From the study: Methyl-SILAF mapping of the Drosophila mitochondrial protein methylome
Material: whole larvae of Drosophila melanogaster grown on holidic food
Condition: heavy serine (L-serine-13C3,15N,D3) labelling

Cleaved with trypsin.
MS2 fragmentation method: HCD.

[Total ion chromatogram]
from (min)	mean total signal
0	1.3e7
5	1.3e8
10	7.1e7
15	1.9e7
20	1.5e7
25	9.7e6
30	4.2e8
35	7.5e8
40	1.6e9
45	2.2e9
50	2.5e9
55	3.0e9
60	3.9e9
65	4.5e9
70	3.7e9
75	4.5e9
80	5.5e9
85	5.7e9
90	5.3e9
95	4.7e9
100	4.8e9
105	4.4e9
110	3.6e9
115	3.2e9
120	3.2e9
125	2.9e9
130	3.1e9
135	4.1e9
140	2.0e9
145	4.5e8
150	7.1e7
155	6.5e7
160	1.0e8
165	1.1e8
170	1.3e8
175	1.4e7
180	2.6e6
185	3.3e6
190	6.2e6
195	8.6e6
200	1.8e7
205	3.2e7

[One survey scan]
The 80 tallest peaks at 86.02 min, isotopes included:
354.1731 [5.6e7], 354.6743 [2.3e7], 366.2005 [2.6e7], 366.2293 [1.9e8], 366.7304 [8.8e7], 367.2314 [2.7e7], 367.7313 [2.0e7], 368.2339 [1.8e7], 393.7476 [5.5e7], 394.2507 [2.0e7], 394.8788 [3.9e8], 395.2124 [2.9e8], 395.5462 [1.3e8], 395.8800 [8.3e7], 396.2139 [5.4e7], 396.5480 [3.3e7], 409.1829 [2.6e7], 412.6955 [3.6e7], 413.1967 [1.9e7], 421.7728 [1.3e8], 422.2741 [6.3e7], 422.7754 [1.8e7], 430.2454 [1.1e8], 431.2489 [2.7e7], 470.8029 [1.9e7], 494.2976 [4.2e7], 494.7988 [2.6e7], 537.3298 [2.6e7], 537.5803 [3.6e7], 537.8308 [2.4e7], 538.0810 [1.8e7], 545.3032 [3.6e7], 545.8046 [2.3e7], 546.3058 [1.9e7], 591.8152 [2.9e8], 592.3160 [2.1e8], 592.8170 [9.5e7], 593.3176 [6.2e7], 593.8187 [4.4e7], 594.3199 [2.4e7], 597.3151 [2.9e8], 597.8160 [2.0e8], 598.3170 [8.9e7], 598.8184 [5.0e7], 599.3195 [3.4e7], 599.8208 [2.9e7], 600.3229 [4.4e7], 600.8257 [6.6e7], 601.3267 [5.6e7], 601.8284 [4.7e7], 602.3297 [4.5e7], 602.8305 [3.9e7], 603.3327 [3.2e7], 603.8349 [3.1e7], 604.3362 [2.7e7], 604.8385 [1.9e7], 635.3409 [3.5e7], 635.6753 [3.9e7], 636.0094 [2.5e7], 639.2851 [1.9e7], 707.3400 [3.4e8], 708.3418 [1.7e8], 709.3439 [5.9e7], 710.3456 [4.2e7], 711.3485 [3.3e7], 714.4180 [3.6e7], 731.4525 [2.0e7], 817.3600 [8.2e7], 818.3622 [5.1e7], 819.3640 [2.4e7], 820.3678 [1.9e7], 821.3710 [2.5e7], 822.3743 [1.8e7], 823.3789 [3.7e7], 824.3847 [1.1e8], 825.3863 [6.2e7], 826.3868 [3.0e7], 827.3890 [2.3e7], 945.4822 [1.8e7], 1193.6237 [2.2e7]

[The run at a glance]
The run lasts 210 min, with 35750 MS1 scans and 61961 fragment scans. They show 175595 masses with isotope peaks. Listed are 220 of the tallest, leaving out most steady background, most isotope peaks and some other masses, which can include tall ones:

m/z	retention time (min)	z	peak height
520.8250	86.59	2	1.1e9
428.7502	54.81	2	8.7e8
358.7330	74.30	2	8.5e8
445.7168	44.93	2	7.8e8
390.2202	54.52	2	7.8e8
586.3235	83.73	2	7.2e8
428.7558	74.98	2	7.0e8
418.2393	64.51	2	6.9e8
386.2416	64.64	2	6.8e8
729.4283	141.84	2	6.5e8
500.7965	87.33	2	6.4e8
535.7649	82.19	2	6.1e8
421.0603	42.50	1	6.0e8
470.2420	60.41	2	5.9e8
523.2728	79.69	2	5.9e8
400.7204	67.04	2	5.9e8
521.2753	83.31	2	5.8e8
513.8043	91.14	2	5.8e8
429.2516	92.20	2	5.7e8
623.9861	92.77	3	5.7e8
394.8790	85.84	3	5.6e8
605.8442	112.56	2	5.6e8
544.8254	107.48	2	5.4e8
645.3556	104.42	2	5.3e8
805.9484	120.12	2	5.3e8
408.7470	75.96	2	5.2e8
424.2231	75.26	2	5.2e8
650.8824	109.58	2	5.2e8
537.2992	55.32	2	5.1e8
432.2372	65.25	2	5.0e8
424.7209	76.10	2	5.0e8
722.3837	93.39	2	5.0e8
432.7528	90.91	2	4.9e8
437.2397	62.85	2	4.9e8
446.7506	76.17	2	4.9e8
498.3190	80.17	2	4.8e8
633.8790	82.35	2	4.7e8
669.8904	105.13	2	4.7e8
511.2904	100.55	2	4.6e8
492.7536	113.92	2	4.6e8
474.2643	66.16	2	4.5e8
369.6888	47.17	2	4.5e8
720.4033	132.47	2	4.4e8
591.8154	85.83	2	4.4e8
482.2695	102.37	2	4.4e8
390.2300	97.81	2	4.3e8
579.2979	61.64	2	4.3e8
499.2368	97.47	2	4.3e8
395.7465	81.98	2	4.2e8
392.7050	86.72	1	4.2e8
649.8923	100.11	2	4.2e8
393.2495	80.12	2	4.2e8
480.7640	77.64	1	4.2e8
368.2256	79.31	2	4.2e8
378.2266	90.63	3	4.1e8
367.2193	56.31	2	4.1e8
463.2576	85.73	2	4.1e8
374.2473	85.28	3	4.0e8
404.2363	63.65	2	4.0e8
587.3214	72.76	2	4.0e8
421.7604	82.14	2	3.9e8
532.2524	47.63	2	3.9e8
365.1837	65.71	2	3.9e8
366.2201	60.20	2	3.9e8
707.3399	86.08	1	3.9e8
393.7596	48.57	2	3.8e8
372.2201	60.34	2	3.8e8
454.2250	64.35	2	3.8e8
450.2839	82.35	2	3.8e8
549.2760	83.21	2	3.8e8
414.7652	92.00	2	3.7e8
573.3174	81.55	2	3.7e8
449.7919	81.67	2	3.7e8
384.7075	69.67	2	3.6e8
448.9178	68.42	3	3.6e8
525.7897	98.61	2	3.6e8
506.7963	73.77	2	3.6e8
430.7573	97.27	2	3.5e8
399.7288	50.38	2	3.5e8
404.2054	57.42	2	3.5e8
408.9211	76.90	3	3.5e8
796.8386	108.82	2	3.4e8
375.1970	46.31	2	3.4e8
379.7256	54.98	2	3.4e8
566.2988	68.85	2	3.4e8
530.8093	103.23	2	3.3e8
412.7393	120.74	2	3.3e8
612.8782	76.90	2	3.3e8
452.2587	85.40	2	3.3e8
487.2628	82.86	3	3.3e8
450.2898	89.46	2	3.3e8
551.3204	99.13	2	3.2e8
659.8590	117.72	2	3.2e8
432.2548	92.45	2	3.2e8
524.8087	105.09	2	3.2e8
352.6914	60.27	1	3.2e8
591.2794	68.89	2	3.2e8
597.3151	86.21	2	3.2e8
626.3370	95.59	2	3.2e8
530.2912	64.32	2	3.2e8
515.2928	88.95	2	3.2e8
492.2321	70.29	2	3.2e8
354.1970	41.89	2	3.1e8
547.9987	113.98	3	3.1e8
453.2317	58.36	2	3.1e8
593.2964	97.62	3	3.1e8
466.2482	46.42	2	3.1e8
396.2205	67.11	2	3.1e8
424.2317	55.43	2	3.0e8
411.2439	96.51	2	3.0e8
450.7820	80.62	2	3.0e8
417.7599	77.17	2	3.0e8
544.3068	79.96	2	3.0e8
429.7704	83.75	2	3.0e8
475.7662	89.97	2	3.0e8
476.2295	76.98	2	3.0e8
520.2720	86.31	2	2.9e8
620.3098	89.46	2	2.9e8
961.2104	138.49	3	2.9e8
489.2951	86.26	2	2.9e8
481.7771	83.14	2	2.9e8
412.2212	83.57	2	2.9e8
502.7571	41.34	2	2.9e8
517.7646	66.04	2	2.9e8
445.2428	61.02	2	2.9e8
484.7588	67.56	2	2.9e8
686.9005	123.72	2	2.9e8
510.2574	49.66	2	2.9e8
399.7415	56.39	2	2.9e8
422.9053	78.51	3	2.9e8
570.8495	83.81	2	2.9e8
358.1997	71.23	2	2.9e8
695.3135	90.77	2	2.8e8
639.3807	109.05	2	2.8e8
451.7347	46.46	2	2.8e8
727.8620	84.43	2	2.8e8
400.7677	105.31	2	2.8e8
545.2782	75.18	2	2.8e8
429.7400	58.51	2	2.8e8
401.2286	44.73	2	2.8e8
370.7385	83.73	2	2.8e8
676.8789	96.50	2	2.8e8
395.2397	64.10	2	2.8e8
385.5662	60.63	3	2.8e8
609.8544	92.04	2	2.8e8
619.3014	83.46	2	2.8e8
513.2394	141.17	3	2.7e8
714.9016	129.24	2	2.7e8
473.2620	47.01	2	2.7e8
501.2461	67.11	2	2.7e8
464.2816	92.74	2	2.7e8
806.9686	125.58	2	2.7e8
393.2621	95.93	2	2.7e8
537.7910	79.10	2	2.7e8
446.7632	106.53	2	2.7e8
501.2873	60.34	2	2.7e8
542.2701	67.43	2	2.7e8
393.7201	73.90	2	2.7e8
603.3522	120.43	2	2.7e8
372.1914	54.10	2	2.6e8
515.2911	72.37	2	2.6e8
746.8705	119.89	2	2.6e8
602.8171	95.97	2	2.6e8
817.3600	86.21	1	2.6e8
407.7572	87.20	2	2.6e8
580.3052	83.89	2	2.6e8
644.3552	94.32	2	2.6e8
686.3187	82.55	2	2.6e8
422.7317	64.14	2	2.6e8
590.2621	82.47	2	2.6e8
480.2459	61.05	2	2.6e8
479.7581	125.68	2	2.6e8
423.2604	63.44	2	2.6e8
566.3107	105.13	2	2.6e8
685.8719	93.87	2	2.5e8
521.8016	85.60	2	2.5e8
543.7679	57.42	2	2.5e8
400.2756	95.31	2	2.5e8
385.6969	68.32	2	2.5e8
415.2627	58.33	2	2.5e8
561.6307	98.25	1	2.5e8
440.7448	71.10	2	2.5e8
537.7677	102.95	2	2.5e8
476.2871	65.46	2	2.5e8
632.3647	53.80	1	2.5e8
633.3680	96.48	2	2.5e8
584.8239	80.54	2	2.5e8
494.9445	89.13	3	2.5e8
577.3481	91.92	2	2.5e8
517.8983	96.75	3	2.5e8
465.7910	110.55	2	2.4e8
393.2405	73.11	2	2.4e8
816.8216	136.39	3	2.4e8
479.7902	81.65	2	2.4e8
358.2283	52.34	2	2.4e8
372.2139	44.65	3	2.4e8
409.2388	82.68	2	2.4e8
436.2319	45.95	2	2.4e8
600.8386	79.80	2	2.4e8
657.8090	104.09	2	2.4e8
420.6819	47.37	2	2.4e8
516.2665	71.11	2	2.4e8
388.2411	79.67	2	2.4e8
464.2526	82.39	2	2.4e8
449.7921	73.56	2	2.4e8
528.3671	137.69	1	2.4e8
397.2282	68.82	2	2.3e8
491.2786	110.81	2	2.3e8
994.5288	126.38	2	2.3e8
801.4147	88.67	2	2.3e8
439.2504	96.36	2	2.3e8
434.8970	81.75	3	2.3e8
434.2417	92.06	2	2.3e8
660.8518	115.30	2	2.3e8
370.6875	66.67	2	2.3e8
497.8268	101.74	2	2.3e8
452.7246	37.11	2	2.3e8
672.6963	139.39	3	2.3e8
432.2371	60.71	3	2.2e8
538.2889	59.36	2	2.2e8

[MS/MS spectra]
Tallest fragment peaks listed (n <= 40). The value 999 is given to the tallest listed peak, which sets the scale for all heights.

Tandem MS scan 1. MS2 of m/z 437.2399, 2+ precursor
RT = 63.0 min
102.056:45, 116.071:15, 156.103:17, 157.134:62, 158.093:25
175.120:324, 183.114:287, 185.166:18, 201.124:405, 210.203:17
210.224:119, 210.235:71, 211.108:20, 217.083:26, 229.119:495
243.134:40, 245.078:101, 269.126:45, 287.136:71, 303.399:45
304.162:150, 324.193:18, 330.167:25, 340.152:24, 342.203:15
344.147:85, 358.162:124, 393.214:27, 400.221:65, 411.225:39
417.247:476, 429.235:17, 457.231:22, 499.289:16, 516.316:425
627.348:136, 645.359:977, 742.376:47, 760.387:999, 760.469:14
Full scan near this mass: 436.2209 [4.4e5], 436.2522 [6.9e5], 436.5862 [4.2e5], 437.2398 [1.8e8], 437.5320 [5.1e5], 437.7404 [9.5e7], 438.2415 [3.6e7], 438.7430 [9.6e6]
Ranking:
* LDEVIER	99%
Source protein: aldehyde dehydrogenase (NAD(+)) (Q4QPQ0)
Identified fragments:
102.056:45 "E immonium", 116.071:15 "?", 156.103:17 "?", 157.134:62 "?", 158.093:25 "y1-NH3"
175.120:324 "y1", 183.114:287 "?", 185.166:18 "?", 201.124:405 "a2", 210.203:17 "?"
210.224:119 "?", 210.235:71 "?", 211.108:20 "b2-H2O", 217.083:26 "DE-CO internal", 229.119:495 "b2"
243.134:40 "IE internal", 245.078:101 "DE internal", 269.126:45 "?", 287.136:71 "y2-NH3", 303.399:45 "?"
304.162:150 "y2", 324.193:18 "EVI-H2O internal", 330.167:25 "a3", 340.152:24 "b3-H2O", 342.203:15 "EVI internal"
344.147:85 "DEV internal", 358.162:124 "b3", 393.214:27 "?", 400.221:65 "y3-NH3", 411.225:39 "?"
417.247:476 "y3", 429.235:17 "a4", 457.231:22 "b4", 499.289:16 "y4-NH3", 516.316:425 "y4"
627.348:136 "y5-H2O", 645.359:977 "y5", 742.376:47 "y6-H2O", 760.387:999 "y6", 760.469:14 "?"

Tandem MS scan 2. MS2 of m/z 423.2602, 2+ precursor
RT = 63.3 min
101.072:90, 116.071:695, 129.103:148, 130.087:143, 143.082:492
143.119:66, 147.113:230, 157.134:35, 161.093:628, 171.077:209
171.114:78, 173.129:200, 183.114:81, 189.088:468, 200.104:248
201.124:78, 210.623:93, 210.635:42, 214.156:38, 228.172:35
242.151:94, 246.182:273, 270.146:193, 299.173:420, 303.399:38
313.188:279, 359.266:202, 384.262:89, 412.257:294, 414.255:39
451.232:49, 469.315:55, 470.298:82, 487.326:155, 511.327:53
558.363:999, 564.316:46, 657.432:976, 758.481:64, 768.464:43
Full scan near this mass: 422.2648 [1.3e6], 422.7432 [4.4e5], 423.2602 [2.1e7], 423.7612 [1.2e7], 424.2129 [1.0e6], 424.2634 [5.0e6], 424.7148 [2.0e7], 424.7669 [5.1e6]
Ranking:
* STVAQIVK	99%
Source protein: ATP synthase subunit alpha, mitochondrial (blw, P35381)
Identified fragments:
101.072:90 "Q immonium", 116.071:695 "?", 129.103:148 "y1-H2O", 130.087:143 "y1-NH3", 143.082:492 "?"
143.119:66 "VA-CO internal", 147.113:230 "y1", 157.134:35 "?", 161.093:628 "a2", 171.077:209 "b2-H2O"
171.114:78 "VA internal", 173.129:200 "TV-CO internal", 183.114:81 "TV-H2O internal", 189.088:468 "b2", 200.104:248 "AQ internal"
201.124:78 "TV internal", 210.623:93 "?", 210.635:42 "?", 214.156:38 "QI-CO internal", 228.172:35 "y2-H2O"
242.151:94 "QI internal", 246.182:273 "y2", 270.146:193 "b3-H2O", 299.173:420 "VAQ internal", 303.399:38 "?"
313.188:279 "AQI internal", 359.266:202 "y3", 384.262:89 "?", 412.257:294 "VAQI internal", 414.255:39 "parent-H2O++"
451.232:49 "?", 469.315:55 "y4-H2O", 470.298:82 "y4-NH3", 487.326:155 "y4", 511.327:53 "?"
558.363:999 "y5", 564.316:46 "?", 657.432:976 "y6", 758.481:64 "y7", 768.464:43 "?"

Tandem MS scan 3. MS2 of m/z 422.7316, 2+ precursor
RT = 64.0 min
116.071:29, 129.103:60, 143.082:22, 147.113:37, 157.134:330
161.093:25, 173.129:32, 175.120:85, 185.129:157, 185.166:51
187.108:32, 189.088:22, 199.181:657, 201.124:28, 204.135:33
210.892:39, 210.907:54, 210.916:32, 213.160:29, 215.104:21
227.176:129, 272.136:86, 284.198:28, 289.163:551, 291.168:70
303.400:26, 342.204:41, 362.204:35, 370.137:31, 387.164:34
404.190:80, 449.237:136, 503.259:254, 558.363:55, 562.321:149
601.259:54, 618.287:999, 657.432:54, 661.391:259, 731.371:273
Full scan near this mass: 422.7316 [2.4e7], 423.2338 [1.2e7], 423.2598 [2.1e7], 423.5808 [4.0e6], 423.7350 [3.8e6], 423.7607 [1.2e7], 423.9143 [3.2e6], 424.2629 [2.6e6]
Ranking:
* LLDVDNR	99%
Source protein: Cytochrome c oxidase subunit 2 (mt:CoII, P00408)
Identified fragments:
116.071:29 "?", 129.103:60 "?", 143.082:22 "?", 147.113:37 "?", 157.134:330 "?"
161.093:25 "?", 173.129:32 "?", 175.120:85 "y1", 185.129:157 "?", 185.166:51 "?"
187.108:32 "DV-CO internal", 189.088:22 "?", 199.181:657 "a2", 201.124:28 "?", 204.135:33 "?"
210.892:39 "?", 210.907:54 "?", 210.916:32 "?", 213.160:29 "?", 215.104:21 "DV internal"
227.176:129 "b2", 272.136:86 "y2-NH3", 284.198:28 "?", 289.163:551 "y2", 291.168:70 "?"
303.400:26 "?", 342.204:41 "b3", 362.204:35 "?", 370.137:31 "?", 387.164:34 "y3-NH3"
404.190:80 "y3", 449.237:136 "?", 503.259:254 "y4", 558.363:55 "?", 562.321:149 "?"
601.259:54 "y5-NH3", 618.287:999 "y5", 657.432:54 "?", 661.391:259 "?", 731.371:273 "y6"

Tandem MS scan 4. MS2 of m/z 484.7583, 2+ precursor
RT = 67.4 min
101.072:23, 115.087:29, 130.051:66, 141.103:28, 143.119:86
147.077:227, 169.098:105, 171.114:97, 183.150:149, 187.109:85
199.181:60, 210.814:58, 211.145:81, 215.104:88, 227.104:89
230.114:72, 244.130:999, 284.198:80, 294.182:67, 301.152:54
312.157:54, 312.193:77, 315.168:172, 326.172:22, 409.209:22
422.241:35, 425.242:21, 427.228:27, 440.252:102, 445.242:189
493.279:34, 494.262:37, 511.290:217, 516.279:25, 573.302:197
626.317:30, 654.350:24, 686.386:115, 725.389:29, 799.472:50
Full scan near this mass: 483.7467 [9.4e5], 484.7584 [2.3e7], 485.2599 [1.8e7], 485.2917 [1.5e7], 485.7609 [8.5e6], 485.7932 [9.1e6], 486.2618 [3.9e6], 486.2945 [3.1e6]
Ranking:
* VDPITQAPQ	99%
Source protein: ATP synthase-coupling factor 6, mitochondrial (ATPsynCF6, Q24407)
Identified fragments:
101.072:23 "Q immonium", 115.087:29 "?", 130.051:66 "y1-NH3", 141.103:28 "AP-CO internal", 143.119:86 "?"
147.077:227 "y1", 169.098:105 "AP internal", 171.114:97 "?", 183.150:149 "PI-CO internal", 187.109:85 "a2"
199.181:60 "?", 210.814:58 "?", 211.145:81 "PI internal", 215.104:88 "b2", 227.104:89 "y2-NH3"
230.114:72 "TQ internal", 244.130:999 "y2", 284.198:80 "?", 294.182:67 "PIT-H2O internal", 301.152:54 "TQA internal"
312.157:54 "b3", 312.193:77 "PIT internal", 315.168:172 "y3", 326.172:22 "DPI internal", 409.209:22 "?"
422.241:35 "?", 425.242:21 "b4", 427.228:27 "?", 440.252:102 "PITQ internal", 445.242:189 "?"
493.279:34 "?", 494.262:37 "?", 511.290:217 "PITQA internal", 516.279:25 "?", 573.302:197 "?"
626.317:30 "?", 654.350:24 "b6", 686.386:115 "?", 725.389:29 "b7", 799.472:50 "?"
Further peaks fit a co-eluting peptide: AVIIGAPGSGK (2+, m/z 485.29): b2 171.114, b3 284.198, y5 445.242, y6 516.279, y7 573.302, y8 686.386, y9 799.472

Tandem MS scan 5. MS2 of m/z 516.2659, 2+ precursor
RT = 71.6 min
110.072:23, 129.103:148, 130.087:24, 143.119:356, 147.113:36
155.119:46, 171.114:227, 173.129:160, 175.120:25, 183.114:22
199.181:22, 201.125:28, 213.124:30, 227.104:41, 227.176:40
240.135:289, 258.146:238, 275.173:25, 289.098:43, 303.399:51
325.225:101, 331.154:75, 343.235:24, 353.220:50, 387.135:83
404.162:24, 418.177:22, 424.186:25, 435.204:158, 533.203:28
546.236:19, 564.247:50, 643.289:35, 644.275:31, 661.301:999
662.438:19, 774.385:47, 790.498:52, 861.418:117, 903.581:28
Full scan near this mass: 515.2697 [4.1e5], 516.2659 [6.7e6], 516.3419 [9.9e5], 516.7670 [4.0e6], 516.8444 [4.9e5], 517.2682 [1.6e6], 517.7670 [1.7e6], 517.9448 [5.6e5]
Ranking:
* GLSIPEC(+57.02)QK	99%
Source protein: Probable citrate synthase, mitochondrial (Cs1, Q9W401)
Identified fragments:
110.072:23 "?", 129.103:148 "y1-H2O", 130.087:24 "y1-NH3", 143.119:356 "a2", 147.113:36 "y1"
155.119:46 "?", 171.114:227 "b2", 173.129:160 "LS-CO internal", 175.120:25 "?", 183.114:22 "LS-H2O internal"
199.181:22 "?", 201.125:28 "LS internal", 213.124:30 "?", 227.104:41 "PE internal", 227.176:40 "?"
240.135:289 "b3-H2O", 258.146:238 "b3", 275.173:25 "y2", 289.098:43 "C(+57.02)Q internal", 303.399:51 "?"
325.225:101 "?", 331.154:75 "y5++", 343.235:24 "?", 353.220:50 "b4-H2O", 387.135:83 "PEC(+57.02) internal"
404.162:24 "?", 418.177:22 "y3-NH3", 424.186:25 "?", 435.204:158 "y3", 533.203:28 "?"
546.236:19 "y4-H2O", 564.247:50 "y4", 643.289:35 "y5-H2O", 644.275:31 "y5-NH3", 661.301:999 "y5"
662.438:19 "?", 774.385:47 "y6", 790.498:52 "?", 861.418:117 "y7", 903.581:28 "?"

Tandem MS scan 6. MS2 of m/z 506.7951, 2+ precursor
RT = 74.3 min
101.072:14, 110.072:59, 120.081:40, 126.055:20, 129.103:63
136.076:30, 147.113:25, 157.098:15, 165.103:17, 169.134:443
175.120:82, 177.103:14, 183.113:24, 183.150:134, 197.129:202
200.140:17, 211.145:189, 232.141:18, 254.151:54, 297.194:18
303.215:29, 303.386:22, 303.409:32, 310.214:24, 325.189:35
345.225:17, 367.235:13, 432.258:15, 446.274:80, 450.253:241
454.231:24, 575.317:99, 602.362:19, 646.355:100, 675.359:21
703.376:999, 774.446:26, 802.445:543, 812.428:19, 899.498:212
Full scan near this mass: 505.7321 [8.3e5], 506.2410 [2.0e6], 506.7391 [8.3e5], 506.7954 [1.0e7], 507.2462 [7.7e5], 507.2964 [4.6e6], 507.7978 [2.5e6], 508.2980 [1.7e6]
Ranking:
* IPVGAETLGR	99%
Source protein: ATP synthase subunit beta, mitochondrial (ATPsynbeta, Q05825)
Identified fragments:
101.072:14 "?", 110.072:59 "?", 120.081:40 "?", 126.055:20 "?", 129.103:63 "VG-CO internal"
136.076:30 "?", 147.113:25 "?", 157.098:15 "VG internal", 165.103:17 "?", 169.134:443 "PV-CO internal"
175.120:82 "y1", 177.103:14 "?", 183.113:24 "?", 183.150:134 "a2", 197.129:202 "PV internal"
200.140:17 "?", 211.145:189 "b2", 232.141:18 "y2", 254.151:54 "PVG internal", 297.194:18 "?"
303.215:29 "?", 303.386:22 "?", 303.409:32 "?", 310.214:24 "b3", 325.189:35 "PVGA internal"
345.225:17 "y3", 367.235:13 "b4", 432.258:15 "?", 446.274:80 "y4", 450.253:241 "y9++"
454.231:24 "PVGAE internal", 575.317:99 "y5", 602.362:19 "?", 646.355:100 "y6", 675.359:21 "?"
703.376:999 "y7", 774.446:26 "?", 802.445:543 "y8", 812.428:19 "?", 899.498:212 "y9"

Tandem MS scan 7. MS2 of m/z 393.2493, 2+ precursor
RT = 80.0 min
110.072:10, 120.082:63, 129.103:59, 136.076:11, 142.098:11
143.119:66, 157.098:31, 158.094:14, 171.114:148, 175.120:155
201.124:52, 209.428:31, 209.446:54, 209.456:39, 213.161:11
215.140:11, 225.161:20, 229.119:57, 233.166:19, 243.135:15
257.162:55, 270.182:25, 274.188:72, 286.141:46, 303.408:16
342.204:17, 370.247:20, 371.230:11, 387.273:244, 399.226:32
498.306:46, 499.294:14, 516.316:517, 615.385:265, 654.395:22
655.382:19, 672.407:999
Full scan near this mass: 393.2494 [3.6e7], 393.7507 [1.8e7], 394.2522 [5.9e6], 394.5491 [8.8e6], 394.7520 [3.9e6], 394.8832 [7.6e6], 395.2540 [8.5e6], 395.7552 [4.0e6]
Ranking:
* LGVEIVR	99%
Source protein: Heat shock protein 60A (Hsp60A, O02649)
Identified fragments:
110.072:10 "?", 120.082:63 "?", 129.103:59 "GV-CO internal", 136.076:11 "?", 142.098:11 "?"
143.119:66 "a2", 157.098:31 "GV internal", 158.094:14 "y1-NH3", 171.114:148 "b2", 175.120:155 "y1"
201.124:52 "VE-CO internal", 209.428:31 "?", 209.446:54 "?", 209.456:39 "?", 213.161:11 "IV internal"
215.140:11 "EI-CO internal", 225.161:20 "?", 229.119:57 "VE internal", 233.166:19 "?", 243.135:15 "EI internal"
257.162:55 "y2-NH3", 270.182:25 "b3", 274.188:72 "y2", 286.141:46 "GVE internal", 303.408:16 "?"
342.204:17 "VEI internal", 370.247:20 "y3-NH3", 371.230:11 "a4", 387.273:244 "y3", 399.226:32 "b4"
498.306:46 "y4-H2O", 499.294:14 "y4-NH3", 516.316:517 "y4", 615.385:265 "y5", 654.395:22 "y6-H2O"
655.382:19 "y6-NH3", 672.407:999 "y6"

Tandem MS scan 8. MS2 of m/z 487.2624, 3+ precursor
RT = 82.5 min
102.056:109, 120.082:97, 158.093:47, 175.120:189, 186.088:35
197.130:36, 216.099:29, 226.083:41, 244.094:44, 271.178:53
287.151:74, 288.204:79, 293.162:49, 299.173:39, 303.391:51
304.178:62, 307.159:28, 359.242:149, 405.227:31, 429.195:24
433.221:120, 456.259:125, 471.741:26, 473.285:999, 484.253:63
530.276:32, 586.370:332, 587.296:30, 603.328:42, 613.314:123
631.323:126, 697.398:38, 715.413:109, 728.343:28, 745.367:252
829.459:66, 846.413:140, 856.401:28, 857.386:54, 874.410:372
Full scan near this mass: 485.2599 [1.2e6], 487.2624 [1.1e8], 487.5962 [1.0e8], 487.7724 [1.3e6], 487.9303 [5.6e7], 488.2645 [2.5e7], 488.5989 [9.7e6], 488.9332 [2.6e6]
Ranking:
* FREPTNEINALR	99%
Source protein: Cytochrome c oxidase subunit 4 (COX4, Q9VIQ8)
Identified fragments:
102.056:109 "E immonium", 120.082:97 "F immonium", 158.093:47 "y1-NH3", 175.120:189 "y1", 186.088:35 "NA internal"
197.130:36 "?", 216.099:29 "TN internal", 226.083:41 "NE-H2O internal", 244.094:44 "NE internal", 271.178:53 "y2-NH3"
287.151:74 "b2-NH3", 288.204:79 "y2", 293.162:49 "?", 299.173:39 "INA internal", 303.391:51 "?"
304.178:62 "b2", 307.159:28 "b5-H2O++", 359.242:149 "y3", 405.227:31 "a3", 429.195:24 "b7-NH3++"
433.221:120 "b3", 456.259:125 "y4-NH3", 471.741:26 "?", 473.285:999 "y4", 484.253:63 "REPT internal"
530.276:32 "b4", 586.370:332 "y5", 587.296:30 "?", 603.328:42 "a5", 613.314:123 "b5-H2O"
631.323:126 "b5", 697.398:38 "y6-H2O", 715.413:109 "y6", 728.343:28 "b6-NH3", 745.367:252 "b6"
829.459:66 "y7", 846.413:140 "a7", 856.401:28 "b7-H2O", 857.386:54 "b7-NH3", 874.410:372 "b7"

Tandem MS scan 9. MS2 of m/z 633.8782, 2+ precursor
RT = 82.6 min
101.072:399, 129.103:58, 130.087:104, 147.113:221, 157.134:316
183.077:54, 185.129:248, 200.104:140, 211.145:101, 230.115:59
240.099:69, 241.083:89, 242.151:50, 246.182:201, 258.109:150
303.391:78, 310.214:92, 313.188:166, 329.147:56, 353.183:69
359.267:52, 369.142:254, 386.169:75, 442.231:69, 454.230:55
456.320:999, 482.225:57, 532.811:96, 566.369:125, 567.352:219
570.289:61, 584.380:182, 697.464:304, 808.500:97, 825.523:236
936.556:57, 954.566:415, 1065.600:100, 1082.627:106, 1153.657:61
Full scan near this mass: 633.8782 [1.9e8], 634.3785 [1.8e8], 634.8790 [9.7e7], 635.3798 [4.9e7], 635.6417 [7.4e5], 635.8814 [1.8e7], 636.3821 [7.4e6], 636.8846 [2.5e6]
Ranking:
* LAQEQIQPLVK	99%
Source protein: Short/branched chain specific acyl-CoA dehydrogenase, mitochondrial (GH07925p, Q9VVU1)
Identified fragments:
101.072:399 "Q immonium", 129.103:58 "y1-H2O", 130.087:104 "y1-NH3", 147.113:221 "y1", 157.134:316 "a2"
183.077:54 "?", 185.129:248 "b2", 200.104:140 "AQ internal", 211.145:101 "PL internal", 230.115:59 "QE-CO internal"
240.099:69 "QE-H2O internal", 241.083:89 "?", 242.151:50 "QI internal", 246.182:201 "y2", 258.109:150 "QE internal"
303.391:78 "?", 310.214:92 "PLV internal", 313.188:166 "b3", 329.147:56 "AQE internal", 353.183:69 "?"
359.267:52 "y3", 369.142:254 "?", 386.169:75 "QEQ internal", 442.231:69 "b4", 454.230:55 "?"
456.320:999 "y4", 482.225:57 "?", 532.811:96 "y9-H2O++", 566.369:125 "?", 567.352:219 "y5-NH3"
570.289:61 "b5", 584.380:182 "y5", 697.464:304 "y6", 808.500:97 "y7-NH3", 825.523:236 "y7"
936.556:57 "y8-H2O", 954.566:415 "y8", 1065.600:100 "y9-NH3", 1082.627:106 "y9", 1153.657:61 "y10"

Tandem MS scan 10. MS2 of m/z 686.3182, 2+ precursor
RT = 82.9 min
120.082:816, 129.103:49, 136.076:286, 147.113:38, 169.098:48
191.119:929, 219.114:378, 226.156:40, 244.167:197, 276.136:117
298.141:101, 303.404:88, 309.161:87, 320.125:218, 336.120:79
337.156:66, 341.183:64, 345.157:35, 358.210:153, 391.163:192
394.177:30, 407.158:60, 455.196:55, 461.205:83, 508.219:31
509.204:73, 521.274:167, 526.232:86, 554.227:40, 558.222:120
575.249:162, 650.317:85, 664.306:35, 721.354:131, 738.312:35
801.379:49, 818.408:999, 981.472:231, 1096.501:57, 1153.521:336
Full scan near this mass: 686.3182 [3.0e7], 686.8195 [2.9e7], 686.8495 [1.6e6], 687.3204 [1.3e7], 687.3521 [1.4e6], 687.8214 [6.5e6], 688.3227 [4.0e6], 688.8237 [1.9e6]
Ranking:
* AFGDYPAEYNPK	99%
Source protein: Putative ATP synthase subunit f, mitochondrial (ATPsynF, Q9W141)
Identified fragments:
120.082:816 "F immonium", 129.103:49 "y1-H2O", 136.076:286 "Y immonium", 147.113:38 "y1", 169.098:48 "PA internal"
191.119:929 "a2", 219.114:378 "b2", 226.156:40 "y2-H2O", 244.167:197 "y2", 276.136:117 "b3"
298.141:101 "PAE internal", 303.404:88 "?", 309.161:87 "?", 320.125:218 "FGD internal", 336.120:79 "GDY internal"
337.156:66 "?", 341.183:64 "y3-NH3", 345.157:35 "?", 358.210:153 "y3", 391.163:192 "b4"
394.177:30 "?", 407.158:60 "EYN internal", 455.196:55 "?", 461.205:83 "YPAE internal", 508.219:31 "?"
509.204:73 "?", 521.274:167 "y4", 526.232:86 "a5", 554.227:40 "b5", 558.222:120 "?"
575.249:162 "PAEYN internal", 650.317:85 "y5", 664.306:35 "?", 721.354:131 "y6", 738.312:35 "?"
801.379:49 "y7-NH3", 818.408:999 "y7", 981.472:231 "y8", 1096.501:57 "y9", 1153.521:336 "y10"

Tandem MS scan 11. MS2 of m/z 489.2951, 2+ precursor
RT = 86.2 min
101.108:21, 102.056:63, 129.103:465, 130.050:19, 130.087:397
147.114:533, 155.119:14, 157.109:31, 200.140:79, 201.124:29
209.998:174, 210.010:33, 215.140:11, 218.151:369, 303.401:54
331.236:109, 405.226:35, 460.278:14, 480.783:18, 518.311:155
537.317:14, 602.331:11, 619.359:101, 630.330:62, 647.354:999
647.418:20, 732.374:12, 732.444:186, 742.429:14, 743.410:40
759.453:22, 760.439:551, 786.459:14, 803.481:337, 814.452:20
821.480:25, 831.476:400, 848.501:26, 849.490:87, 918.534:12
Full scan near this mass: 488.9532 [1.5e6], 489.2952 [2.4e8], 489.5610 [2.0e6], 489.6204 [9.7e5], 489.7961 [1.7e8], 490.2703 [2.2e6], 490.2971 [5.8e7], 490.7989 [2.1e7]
Ranking:
* RFTLELAK	99%
Source protein: Glutamate dehydrogenase, mitochondrial (Gdh, P54385)
Identified fragments:
101.108:21 "K immonium", 102.056:63 "E immonium", 129.103:465 "y1-H2O", 130.050:19 "?", 130.087:397 "y1-NH3"
147.114:533 "y1", 155.119:14 "?", 157.109:31 "?", 200.140:79 "y2-H2O", 201.124:29 "y2-NH3"
209.998:174 "?", 210.010:33 "?", 215.140:11 "TL internal", 218.151:369 "y2", 303.401:54 "?"
331.236:109 "y3", 405.226:35 "b3", 460.278:14 "y4", 480.783:18 "parent-NH3++", 518.311:155 "b4"
537.317:14 "?", 602.331:11 "?", 619.359:101 "a5", 630.330:62 "b5-NH3", 647.354:999 "b5"
647.418:20 "?", 732.374:12 "?", 732.444:186 "a6", 742.429:14 "b6-H2O", 743.410:40 "b6-NH3"
759.453:22 "?", 760.439:551 "b6", 786.459:14 "?", 803.481:337 "a7", 814.452:20 "b7-NH3"
821.480:25 "y7", 831.476:400 "b7", 848.501:26 "?", 849.490:87 "?", 918.534:12 "?"

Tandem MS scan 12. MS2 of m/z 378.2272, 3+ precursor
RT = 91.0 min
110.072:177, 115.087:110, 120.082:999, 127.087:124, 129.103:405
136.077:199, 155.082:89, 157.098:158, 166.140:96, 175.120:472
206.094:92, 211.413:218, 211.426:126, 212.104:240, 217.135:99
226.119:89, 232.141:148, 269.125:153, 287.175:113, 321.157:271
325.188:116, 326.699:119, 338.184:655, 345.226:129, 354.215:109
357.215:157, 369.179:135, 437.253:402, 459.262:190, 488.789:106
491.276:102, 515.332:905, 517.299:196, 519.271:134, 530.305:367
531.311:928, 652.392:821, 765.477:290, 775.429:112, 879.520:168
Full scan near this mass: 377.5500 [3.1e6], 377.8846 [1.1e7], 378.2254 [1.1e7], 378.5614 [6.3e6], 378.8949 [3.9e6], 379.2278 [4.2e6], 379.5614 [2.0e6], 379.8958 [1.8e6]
Ranking:
* VGPNLHGLIGR	99%
Source protein: Cytochrome c-2 (Cyt-c-p, P84029)
Identified fragments:
110.072:177 "H immonium", 115.087:110 "?", 120.082:999 "?", 127.087:124 "GP-CO internal", 129.103:405 "a2"
136.077:199 "?", 155.082:89 "GP internal", 157.098:158 "b2", 166.140:96 "?", 175.120:472 "y1"
206.094:92 "?", 211.413:218 "?", 211.426:126 "?", 212.104:240 "PN internal", 217.135:99 "?"
226.119:89 "?", 232.141:148 "y2", 269.125:153 "GPN internal", 287.175:113 "?", 321.157:271 "?"
325.188:116 "PNL internal", 326.699:119 "y6++", 338.184:655 "b7++", 345.226:129 "y3", 354.215:109 "?"
357.215:157 "?", 369.179:135 "?", 437.253:402 "?", 459.262:190 "?", 488.789:106 "y9++"
491.276:102 "?", 515.332:905 "y5", 517.299:196 "y10++", 519.271:134 "PNLHG internal", 530.305:367 "?"
531.311:928 "?", 652.392:821 "y6", 765.477:290 "y7", 775.429:112 "?", 879.520:168 "y8"

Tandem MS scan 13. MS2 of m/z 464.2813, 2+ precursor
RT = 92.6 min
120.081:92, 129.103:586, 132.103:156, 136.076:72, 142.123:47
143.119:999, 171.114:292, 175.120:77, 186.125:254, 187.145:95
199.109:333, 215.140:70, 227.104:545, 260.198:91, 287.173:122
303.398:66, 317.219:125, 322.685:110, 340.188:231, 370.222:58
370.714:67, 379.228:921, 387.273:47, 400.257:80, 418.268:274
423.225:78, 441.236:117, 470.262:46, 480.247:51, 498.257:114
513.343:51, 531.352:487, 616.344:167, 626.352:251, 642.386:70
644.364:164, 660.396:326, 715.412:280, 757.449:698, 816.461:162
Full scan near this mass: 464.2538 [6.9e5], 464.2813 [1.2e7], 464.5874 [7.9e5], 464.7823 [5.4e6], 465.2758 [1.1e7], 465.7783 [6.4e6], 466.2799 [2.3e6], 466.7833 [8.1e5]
Ranking:
* AVPELTGKL	99%
Source protein: LD07532p (wal, Q7KLW5)
Identified fragments:
120.081:92 "?", 129.103:586 "?", 132.103:156 "y1", 136.076:72 "?", 142.123:47 "?"
143.119:999 "a2", 171.114:292 "b2", 175.120:77 "?", 186.125:254 "GK internal", 187.145:95 "?"
199.109:333 "PE-CO internal", 215.140:70 "?", 227.104:545 "PE internal", 260.198:91 "y2", 287.173:122 "TGK internal"
303.398:66 "?", 317.219:125 "y3", 322.685:110 "?", 340.188:231 "PEL internal", 370.222:58 "y7-H2O++"
370.714:67 "y7-NH3++", 379.228:921 "y7++", 387.273:47 "?", 400.257:80 "y4-H2O", 418.268:274 "y4"
423.225:78 "?", 441.236:117 "PELT internal", 470.262:46 "?", 480.247:51 "?", 498.257:114 "PELTG internal"
513.343:51 "y5-H2O", 531.352:487 "y5", 616.344:167 "?", 626.352:251 "PELTGK internal", 642.386:70 "y6-H2O"
644.364:164 "?", 660.396:326 "y6", 715.412:280 "?", 757.449:698 "y7", 816.461:162 "?"
Further peaks fit a co-eluting peptide: LTVNDLVR (2+, m/z 465.28): y1 175.120, b2 215.140, y3 387.273, y5 616.344, y6 715.412, y7 816.461

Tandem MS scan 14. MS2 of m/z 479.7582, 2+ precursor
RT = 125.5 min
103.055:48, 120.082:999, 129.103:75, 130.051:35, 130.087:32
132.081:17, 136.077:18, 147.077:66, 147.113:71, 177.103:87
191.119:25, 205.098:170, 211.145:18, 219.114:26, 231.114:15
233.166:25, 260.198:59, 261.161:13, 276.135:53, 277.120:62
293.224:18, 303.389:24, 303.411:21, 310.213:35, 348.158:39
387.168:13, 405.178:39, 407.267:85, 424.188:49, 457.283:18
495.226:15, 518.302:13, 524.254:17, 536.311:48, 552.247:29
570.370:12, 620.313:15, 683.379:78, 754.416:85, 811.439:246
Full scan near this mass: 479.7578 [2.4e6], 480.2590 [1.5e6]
Ranking:
* FGAFEFLK	99%
Source protein: Citrate transport protein (sea, Q7KSQ0)
Identified fragments:
103.055:48 "?", 120.082:999 "F immonium", 129.103:75 "y1-H2O", 130.051:35 "?", 130.087:32 "y1-NH3"
132.081:17 "?", 136.077:18 "?", 147.077:66 "?", 147.113:71 "y1", 177.103:87 "a2"
191.119:25 "AF-CO internal", 205.098:170 "b2", 211.145:18 "?", 219.114:26 "AF internal", 231.114:15 "?"
233.166:25 "FL-CO internal", 260.198:59 "y2", 261.161:13 "FL internal", 276.135:53 "b3", 277.120:62 "FE internal"
293.224:18 "?", 303.389:24 "?", 303.411:21 "?", 310.213:35 "?", 348.158:39 "AFE internal"
387.168:13 "?", 405.178:39 "GAFE internal", 407.267:85 "y3", 424.188:49 "FEF internal", 457.283:18 "?"
495.226:15 "AFEF internal", 518.302:13 "y4-H2O", 524.254:17 "a5", 536.311:48 "y4", 552.247:29 "b5"
570.370:12 "?", 620.313:15 "?", 683.379:78 "y5", 754.416:85 "y6", 811.439:246 "y7"

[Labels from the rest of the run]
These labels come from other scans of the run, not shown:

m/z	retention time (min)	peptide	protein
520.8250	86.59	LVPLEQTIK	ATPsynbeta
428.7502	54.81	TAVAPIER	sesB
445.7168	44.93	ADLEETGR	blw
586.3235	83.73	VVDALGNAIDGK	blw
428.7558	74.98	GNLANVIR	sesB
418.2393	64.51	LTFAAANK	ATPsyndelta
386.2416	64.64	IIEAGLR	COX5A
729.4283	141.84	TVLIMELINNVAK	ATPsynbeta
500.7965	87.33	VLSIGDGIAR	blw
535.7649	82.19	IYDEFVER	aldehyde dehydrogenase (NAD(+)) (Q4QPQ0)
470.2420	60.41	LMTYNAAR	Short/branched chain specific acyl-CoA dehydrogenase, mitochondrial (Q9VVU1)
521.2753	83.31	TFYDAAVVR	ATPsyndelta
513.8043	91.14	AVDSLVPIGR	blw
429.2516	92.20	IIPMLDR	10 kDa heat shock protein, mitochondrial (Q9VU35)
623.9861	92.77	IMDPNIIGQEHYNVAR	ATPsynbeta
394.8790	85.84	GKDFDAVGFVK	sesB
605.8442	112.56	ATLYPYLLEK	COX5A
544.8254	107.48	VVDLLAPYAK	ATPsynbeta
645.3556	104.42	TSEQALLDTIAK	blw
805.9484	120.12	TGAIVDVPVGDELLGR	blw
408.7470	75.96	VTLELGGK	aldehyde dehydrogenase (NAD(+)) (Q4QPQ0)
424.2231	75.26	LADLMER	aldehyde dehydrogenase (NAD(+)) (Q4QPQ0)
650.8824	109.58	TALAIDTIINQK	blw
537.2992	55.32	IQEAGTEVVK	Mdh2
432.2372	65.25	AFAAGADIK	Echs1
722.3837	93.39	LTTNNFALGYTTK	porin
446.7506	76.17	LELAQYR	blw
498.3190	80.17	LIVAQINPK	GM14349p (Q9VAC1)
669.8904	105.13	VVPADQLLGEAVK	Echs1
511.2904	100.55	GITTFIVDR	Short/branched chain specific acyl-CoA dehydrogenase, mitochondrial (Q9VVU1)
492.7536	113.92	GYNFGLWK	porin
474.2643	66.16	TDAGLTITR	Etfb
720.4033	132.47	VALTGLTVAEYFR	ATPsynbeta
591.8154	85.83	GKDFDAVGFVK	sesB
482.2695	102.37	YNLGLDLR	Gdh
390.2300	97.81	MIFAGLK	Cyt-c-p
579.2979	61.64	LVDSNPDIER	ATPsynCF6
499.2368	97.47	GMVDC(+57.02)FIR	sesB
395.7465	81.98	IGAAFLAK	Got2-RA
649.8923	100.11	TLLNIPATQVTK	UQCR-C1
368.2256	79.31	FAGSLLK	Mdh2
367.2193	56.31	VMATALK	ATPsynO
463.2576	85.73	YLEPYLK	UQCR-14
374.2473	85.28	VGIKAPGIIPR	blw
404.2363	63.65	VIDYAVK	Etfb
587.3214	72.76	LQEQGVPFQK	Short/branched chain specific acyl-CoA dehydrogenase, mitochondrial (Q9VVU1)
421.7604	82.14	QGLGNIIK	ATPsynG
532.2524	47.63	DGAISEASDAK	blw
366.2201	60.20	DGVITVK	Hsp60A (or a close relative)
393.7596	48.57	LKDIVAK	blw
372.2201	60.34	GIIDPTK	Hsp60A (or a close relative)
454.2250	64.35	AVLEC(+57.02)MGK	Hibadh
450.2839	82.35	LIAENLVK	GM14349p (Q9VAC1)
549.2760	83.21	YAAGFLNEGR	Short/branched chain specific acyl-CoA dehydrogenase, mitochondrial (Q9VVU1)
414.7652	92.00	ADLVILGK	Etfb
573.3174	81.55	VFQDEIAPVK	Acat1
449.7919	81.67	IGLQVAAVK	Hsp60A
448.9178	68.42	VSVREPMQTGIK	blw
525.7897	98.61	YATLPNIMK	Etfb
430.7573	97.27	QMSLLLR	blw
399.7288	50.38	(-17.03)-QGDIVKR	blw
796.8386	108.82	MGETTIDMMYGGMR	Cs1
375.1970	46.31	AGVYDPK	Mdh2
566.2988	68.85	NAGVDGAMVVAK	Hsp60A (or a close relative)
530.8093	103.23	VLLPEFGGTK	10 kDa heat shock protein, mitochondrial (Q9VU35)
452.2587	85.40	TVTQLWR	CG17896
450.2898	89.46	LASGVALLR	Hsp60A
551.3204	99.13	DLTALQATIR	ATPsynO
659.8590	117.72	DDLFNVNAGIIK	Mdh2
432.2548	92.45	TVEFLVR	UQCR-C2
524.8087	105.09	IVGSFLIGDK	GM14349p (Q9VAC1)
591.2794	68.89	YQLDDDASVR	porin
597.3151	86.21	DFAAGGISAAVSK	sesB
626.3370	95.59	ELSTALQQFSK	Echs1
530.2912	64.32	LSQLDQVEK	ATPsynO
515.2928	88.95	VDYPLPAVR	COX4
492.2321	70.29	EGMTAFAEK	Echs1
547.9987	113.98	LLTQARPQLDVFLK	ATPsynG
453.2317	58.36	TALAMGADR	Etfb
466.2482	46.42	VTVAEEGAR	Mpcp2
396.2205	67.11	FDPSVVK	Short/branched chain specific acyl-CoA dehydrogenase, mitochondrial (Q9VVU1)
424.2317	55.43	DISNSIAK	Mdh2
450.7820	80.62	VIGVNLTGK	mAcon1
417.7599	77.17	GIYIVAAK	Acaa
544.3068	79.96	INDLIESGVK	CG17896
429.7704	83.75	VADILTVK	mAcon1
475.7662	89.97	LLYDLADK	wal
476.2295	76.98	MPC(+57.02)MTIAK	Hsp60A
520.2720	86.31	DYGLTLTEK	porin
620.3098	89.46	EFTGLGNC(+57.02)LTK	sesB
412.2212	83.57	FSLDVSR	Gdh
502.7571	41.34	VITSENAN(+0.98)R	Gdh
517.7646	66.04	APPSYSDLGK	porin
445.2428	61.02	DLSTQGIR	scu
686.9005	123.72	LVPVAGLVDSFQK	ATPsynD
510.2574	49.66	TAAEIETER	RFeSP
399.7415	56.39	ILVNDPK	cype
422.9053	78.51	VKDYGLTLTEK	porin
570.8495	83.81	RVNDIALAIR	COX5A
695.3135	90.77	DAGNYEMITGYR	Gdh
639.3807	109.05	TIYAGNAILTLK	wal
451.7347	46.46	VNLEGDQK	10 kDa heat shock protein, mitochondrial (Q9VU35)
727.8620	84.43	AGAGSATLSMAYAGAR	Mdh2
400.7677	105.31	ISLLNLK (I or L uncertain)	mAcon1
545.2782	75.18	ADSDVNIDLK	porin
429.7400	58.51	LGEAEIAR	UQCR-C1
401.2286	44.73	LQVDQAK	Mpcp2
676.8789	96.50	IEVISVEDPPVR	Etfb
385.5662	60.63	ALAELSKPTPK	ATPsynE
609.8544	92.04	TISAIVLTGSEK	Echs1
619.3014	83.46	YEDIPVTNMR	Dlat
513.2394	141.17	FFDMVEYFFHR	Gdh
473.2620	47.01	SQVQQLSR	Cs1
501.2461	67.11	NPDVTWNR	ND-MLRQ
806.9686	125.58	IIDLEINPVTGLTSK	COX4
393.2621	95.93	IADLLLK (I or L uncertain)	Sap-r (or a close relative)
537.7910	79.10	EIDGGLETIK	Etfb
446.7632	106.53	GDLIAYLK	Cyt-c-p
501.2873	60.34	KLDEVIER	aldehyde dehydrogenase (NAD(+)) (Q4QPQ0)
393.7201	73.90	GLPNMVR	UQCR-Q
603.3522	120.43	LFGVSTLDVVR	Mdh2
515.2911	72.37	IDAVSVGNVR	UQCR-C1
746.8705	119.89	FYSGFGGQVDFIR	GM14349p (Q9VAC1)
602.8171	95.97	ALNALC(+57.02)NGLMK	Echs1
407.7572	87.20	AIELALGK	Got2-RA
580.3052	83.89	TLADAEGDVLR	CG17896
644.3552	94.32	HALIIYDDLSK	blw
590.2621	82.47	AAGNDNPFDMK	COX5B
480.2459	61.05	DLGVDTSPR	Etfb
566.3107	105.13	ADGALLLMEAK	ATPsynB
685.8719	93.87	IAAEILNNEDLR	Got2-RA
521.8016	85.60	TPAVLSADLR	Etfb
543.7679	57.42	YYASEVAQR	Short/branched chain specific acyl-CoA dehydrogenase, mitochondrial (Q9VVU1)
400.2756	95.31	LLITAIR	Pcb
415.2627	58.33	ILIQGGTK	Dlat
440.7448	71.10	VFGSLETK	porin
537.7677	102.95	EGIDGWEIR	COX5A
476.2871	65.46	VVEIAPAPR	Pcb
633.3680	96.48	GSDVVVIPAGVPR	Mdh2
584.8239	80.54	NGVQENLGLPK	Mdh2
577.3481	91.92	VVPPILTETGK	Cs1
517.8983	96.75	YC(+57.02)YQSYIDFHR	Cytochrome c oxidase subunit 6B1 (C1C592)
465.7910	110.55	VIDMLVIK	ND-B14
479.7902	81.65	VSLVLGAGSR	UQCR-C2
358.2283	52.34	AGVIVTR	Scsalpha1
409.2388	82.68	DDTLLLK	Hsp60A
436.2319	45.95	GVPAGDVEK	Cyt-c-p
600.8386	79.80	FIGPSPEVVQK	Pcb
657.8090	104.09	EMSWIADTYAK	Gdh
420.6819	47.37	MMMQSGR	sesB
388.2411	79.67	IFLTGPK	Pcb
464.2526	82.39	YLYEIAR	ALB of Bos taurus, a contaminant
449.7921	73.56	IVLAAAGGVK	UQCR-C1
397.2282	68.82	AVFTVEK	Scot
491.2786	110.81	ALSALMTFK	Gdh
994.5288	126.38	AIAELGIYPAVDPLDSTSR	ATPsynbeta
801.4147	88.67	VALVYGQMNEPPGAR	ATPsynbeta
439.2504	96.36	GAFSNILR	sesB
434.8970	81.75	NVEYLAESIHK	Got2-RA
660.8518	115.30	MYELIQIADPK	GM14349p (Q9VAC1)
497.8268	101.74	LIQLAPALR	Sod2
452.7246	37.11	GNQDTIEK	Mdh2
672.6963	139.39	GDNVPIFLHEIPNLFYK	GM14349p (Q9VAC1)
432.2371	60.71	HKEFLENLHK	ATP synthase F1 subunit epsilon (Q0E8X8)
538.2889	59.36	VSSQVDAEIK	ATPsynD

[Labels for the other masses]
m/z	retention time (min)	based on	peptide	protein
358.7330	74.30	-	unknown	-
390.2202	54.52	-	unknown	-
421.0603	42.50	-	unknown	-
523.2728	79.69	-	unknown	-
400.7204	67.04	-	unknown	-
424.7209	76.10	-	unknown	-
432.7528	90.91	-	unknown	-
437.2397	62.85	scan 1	LDEVIER	aldehyde dehydrogenase (NAD(+)) (Q4QPQ0)
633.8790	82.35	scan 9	LAQEQIQPLVK	Short/branched chain specific acyl-CoA dehydrogenase, mitochondrial (Q9VVU1)
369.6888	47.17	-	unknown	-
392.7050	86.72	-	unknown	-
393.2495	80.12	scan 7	LGVEIVR	Hsp60A
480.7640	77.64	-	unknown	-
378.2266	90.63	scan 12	VGPNLHGLIGR	Cyt-c-p
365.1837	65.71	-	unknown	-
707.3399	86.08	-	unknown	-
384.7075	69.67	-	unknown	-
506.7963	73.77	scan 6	IPVGAETLGR	ATPsynbeta
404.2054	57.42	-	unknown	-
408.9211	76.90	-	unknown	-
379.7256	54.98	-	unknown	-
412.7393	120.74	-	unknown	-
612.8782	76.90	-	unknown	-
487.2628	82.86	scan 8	FREPTNEINALR	COX4
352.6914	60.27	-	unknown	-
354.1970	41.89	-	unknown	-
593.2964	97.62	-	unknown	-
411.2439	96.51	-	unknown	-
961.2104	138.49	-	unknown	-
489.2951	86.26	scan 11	RFTLELAK	Gdh
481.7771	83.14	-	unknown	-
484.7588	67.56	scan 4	VDPITQAPQ	ATPsynCF6
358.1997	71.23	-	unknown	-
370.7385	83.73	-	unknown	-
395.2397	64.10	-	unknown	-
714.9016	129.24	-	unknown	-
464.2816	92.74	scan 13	AVPELTGKL	wal
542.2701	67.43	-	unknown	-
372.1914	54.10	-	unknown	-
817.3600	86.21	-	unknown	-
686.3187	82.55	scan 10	AFGDYPAEYNPK	ATPsynF
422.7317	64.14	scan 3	LLDVDNR	mt:CoII
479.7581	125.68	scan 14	FGAFEFLK	sea
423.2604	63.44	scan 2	STVAQIVK	blw
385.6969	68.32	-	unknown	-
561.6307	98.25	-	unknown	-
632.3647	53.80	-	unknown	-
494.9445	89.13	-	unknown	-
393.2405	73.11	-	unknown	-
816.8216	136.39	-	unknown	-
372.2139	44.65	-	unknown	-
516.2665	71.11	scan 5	GLSIPEC(+57.02)QK	Cs1
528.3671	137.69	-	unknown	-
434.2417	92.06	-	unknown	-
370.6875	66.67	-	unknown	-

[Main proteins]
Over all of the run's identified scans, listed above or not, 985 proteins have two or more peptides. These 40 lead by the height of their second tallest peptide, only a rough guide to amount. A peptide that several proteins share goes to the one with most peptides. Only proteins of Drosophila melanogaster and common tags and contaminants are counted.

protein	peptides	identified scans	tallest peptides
ATP synthase subunit beta, mitochondrial (ATPsynbeta, Q05825)	83	256	1.1e9 8.4e8 6.9e8
ATP synthase subunit alpha, mitochondrial (blw, P35381)	71	278	7.8e8 7.6e8 7.2e8
ADP,ATP carrier protein (sesB, Q26365)	55	132	8.7e8 7.0e8 5.6e8
ATP synthase F(1) complex subunit delta, mitochondrial (ATPsyndelta, Q9W2X6)	19	41	6.9e8 5.8e8 1.0e8
Cytochrome c oxidase subunit 5A, mitochondrial (COX5A, Q94514)	13	58	6.8e8 5.6e8 2.9e8
aldehyde dehydrogenase (NAD(+)) (Q4QPQ0)	55	105	6.1e8 5.2e8 5.2e8
Short/branched chain specific acyl-CoA dehydrogenase, mitochondrial (GH07925p, Q9VVU1)	50	129	5.9e8 4.7e8 4.6e8
Probable enoyl-CoA hydratase, mitochondrial (Echs1, Q7JR58)	43	118	5.0e8 4.7e8 3.2e8
Voltage-dependent anion-selective channel (porin, Q94920)	48	170	5.0e8 4.6e8 3.2e8
Malate dehydrogenase, mitochondrial (Mdh2, Q9VEB1)	47	111	5.1e8 4.2e8 3.4e8
Cytochrome c-2 (Cyt-c-p, P84029)	24	55	4.3e8 4.1e8 2.7e8
Electron transfer flavoprotein subunit beta (Etfb, Q8MR58)	30	62	4.5e8 4.0e8 3.7e8
Heat shock protein 60A (Hsp60A, O02649)	62	137	4.2e8 3.9e8 3.8e8
GM14349p (anon-WO0153538.36, Q9VAC1)	46	99	4.8e8 3.8e8 3.2e8
10 kDa heat shock protein, mitochondrial (Dmel\CG11267, Q9VU35)	15	32	5.7e8 3.3e8 3.0e8
ATP synthase subunit O, mitochondrial (ATPsynO, Q24439)	37	88	4.1e8 3.2e8 3.2e8
Cytochrome c oxidase subunit 4 (COX4, Q9VIQ8)	13	34	3.3e8 3.2e8 2.7e8
Probable citrate synthase, mitochondrial (Cs1, Q9W401)	43	102	3.4e8 3.1e8 2.7e8
ATP synthase subunit g (ATPsynG, Q9VKM3)	9	25	3.9e8 3.1e8 1.9e8
Aconitate hydratase, mitochondrial (mAcon1, Q9VIE8)	79	140	3.0e8 3.0e8 2.8e8
Probable methylmalonate-semialdehyde/malonate-semialdehyde dehydrogenase [acylating], mitochondrial (CG17896, Q7KW39)	45	94	3.3e8 3.0e8 2.6e8
Acetyl-CoA acetyltransferase 1, isoform A (Acat1, Q9W3N9)	40	67	3.7e8 3.0e8 1.8e8
Glutamate dehydrogenase, mitochondrial (Gdh, P54385)	72	164	4.4e8 2.9e8 2.9e8
ATP synthase-coupling factor 6, mitochondrial (ATPsynCF6, Q24407)	14	24	4.3e8 2.9e8 1.9e8
Mitochondrial-processing peptidase subunit beta (UQCR-C1, Q9VFF0)	42	86	4.2e8 2.8e8 2.6e8
3-hydroxyacyl-CoA dehydrogenase type-2 (scu, O18404)	28	53	2.9e8 2.8e8 1.8e8
Phosphate carrier protein, mitochondrial (Mpcp2, Q9XZE4)	30	49	3.1e8 2.8e8 2.2e8
LD07532p (wal, Q7KLW5)	23	48	3.0e8 2.8e8 2.7e8
Albumin (ALB, P02769, Bos taurus), a common contaminant	70	134	3.0e8 2.6e8 2.4e8
Aspartate aminotransferase (Got2-RA, H5V866)	33	56	4.2e8 2.6e8 2.5e8
Pyruvate carboxylase (Pcb, Q0E9E2)	102	193	2.5e8 2.5e8 2.4e8
dihydrolipoyllysine-residue acetyltransferase (Dlat, Q9VM14)	41	61	2.8e8 2.5e8 2.2e8
AT02348p (UQCR-C2, Q9VV75)	43	82	3.2e8 2.4e8 2.2e8
HL08109p (Acaa, Q9VL70)	34	68	3.0e8 2.2e8 1.6e8
ATP synthase subunit d, mitochondrial (ATPsynD, Q24251)	16	59	2.9e8 2.2e8 2.0e8
Succinate--CoA ligase [ADP/GDP-forming] subunit alpha, mitochondrial (Scsalpha1, Q94522)	24	50	2.4e8 2.2e8 1.6e8
Cytochrome c oxidase subunit 6B1 (CG14235-RA, C1C592)	14	31	2.5e8 2.2e8 1.4e8
Putative ATP synthase subunit f, mitochondrial (ATPsynF, Q9W141)	10	24	2.6e8 2.2e8 1.1e8
Cytochrome b-c1 complex subunit 8 (UQCR-Q, Q9VVH5)	11	17	2.7e8 2.2e8 2.0e8
3-hydroxyisobutyrate dehydrogenase, mitochondrial (Hibadh, Q9V8M5)	38	85	3.8e8 2.1e8 1.7e8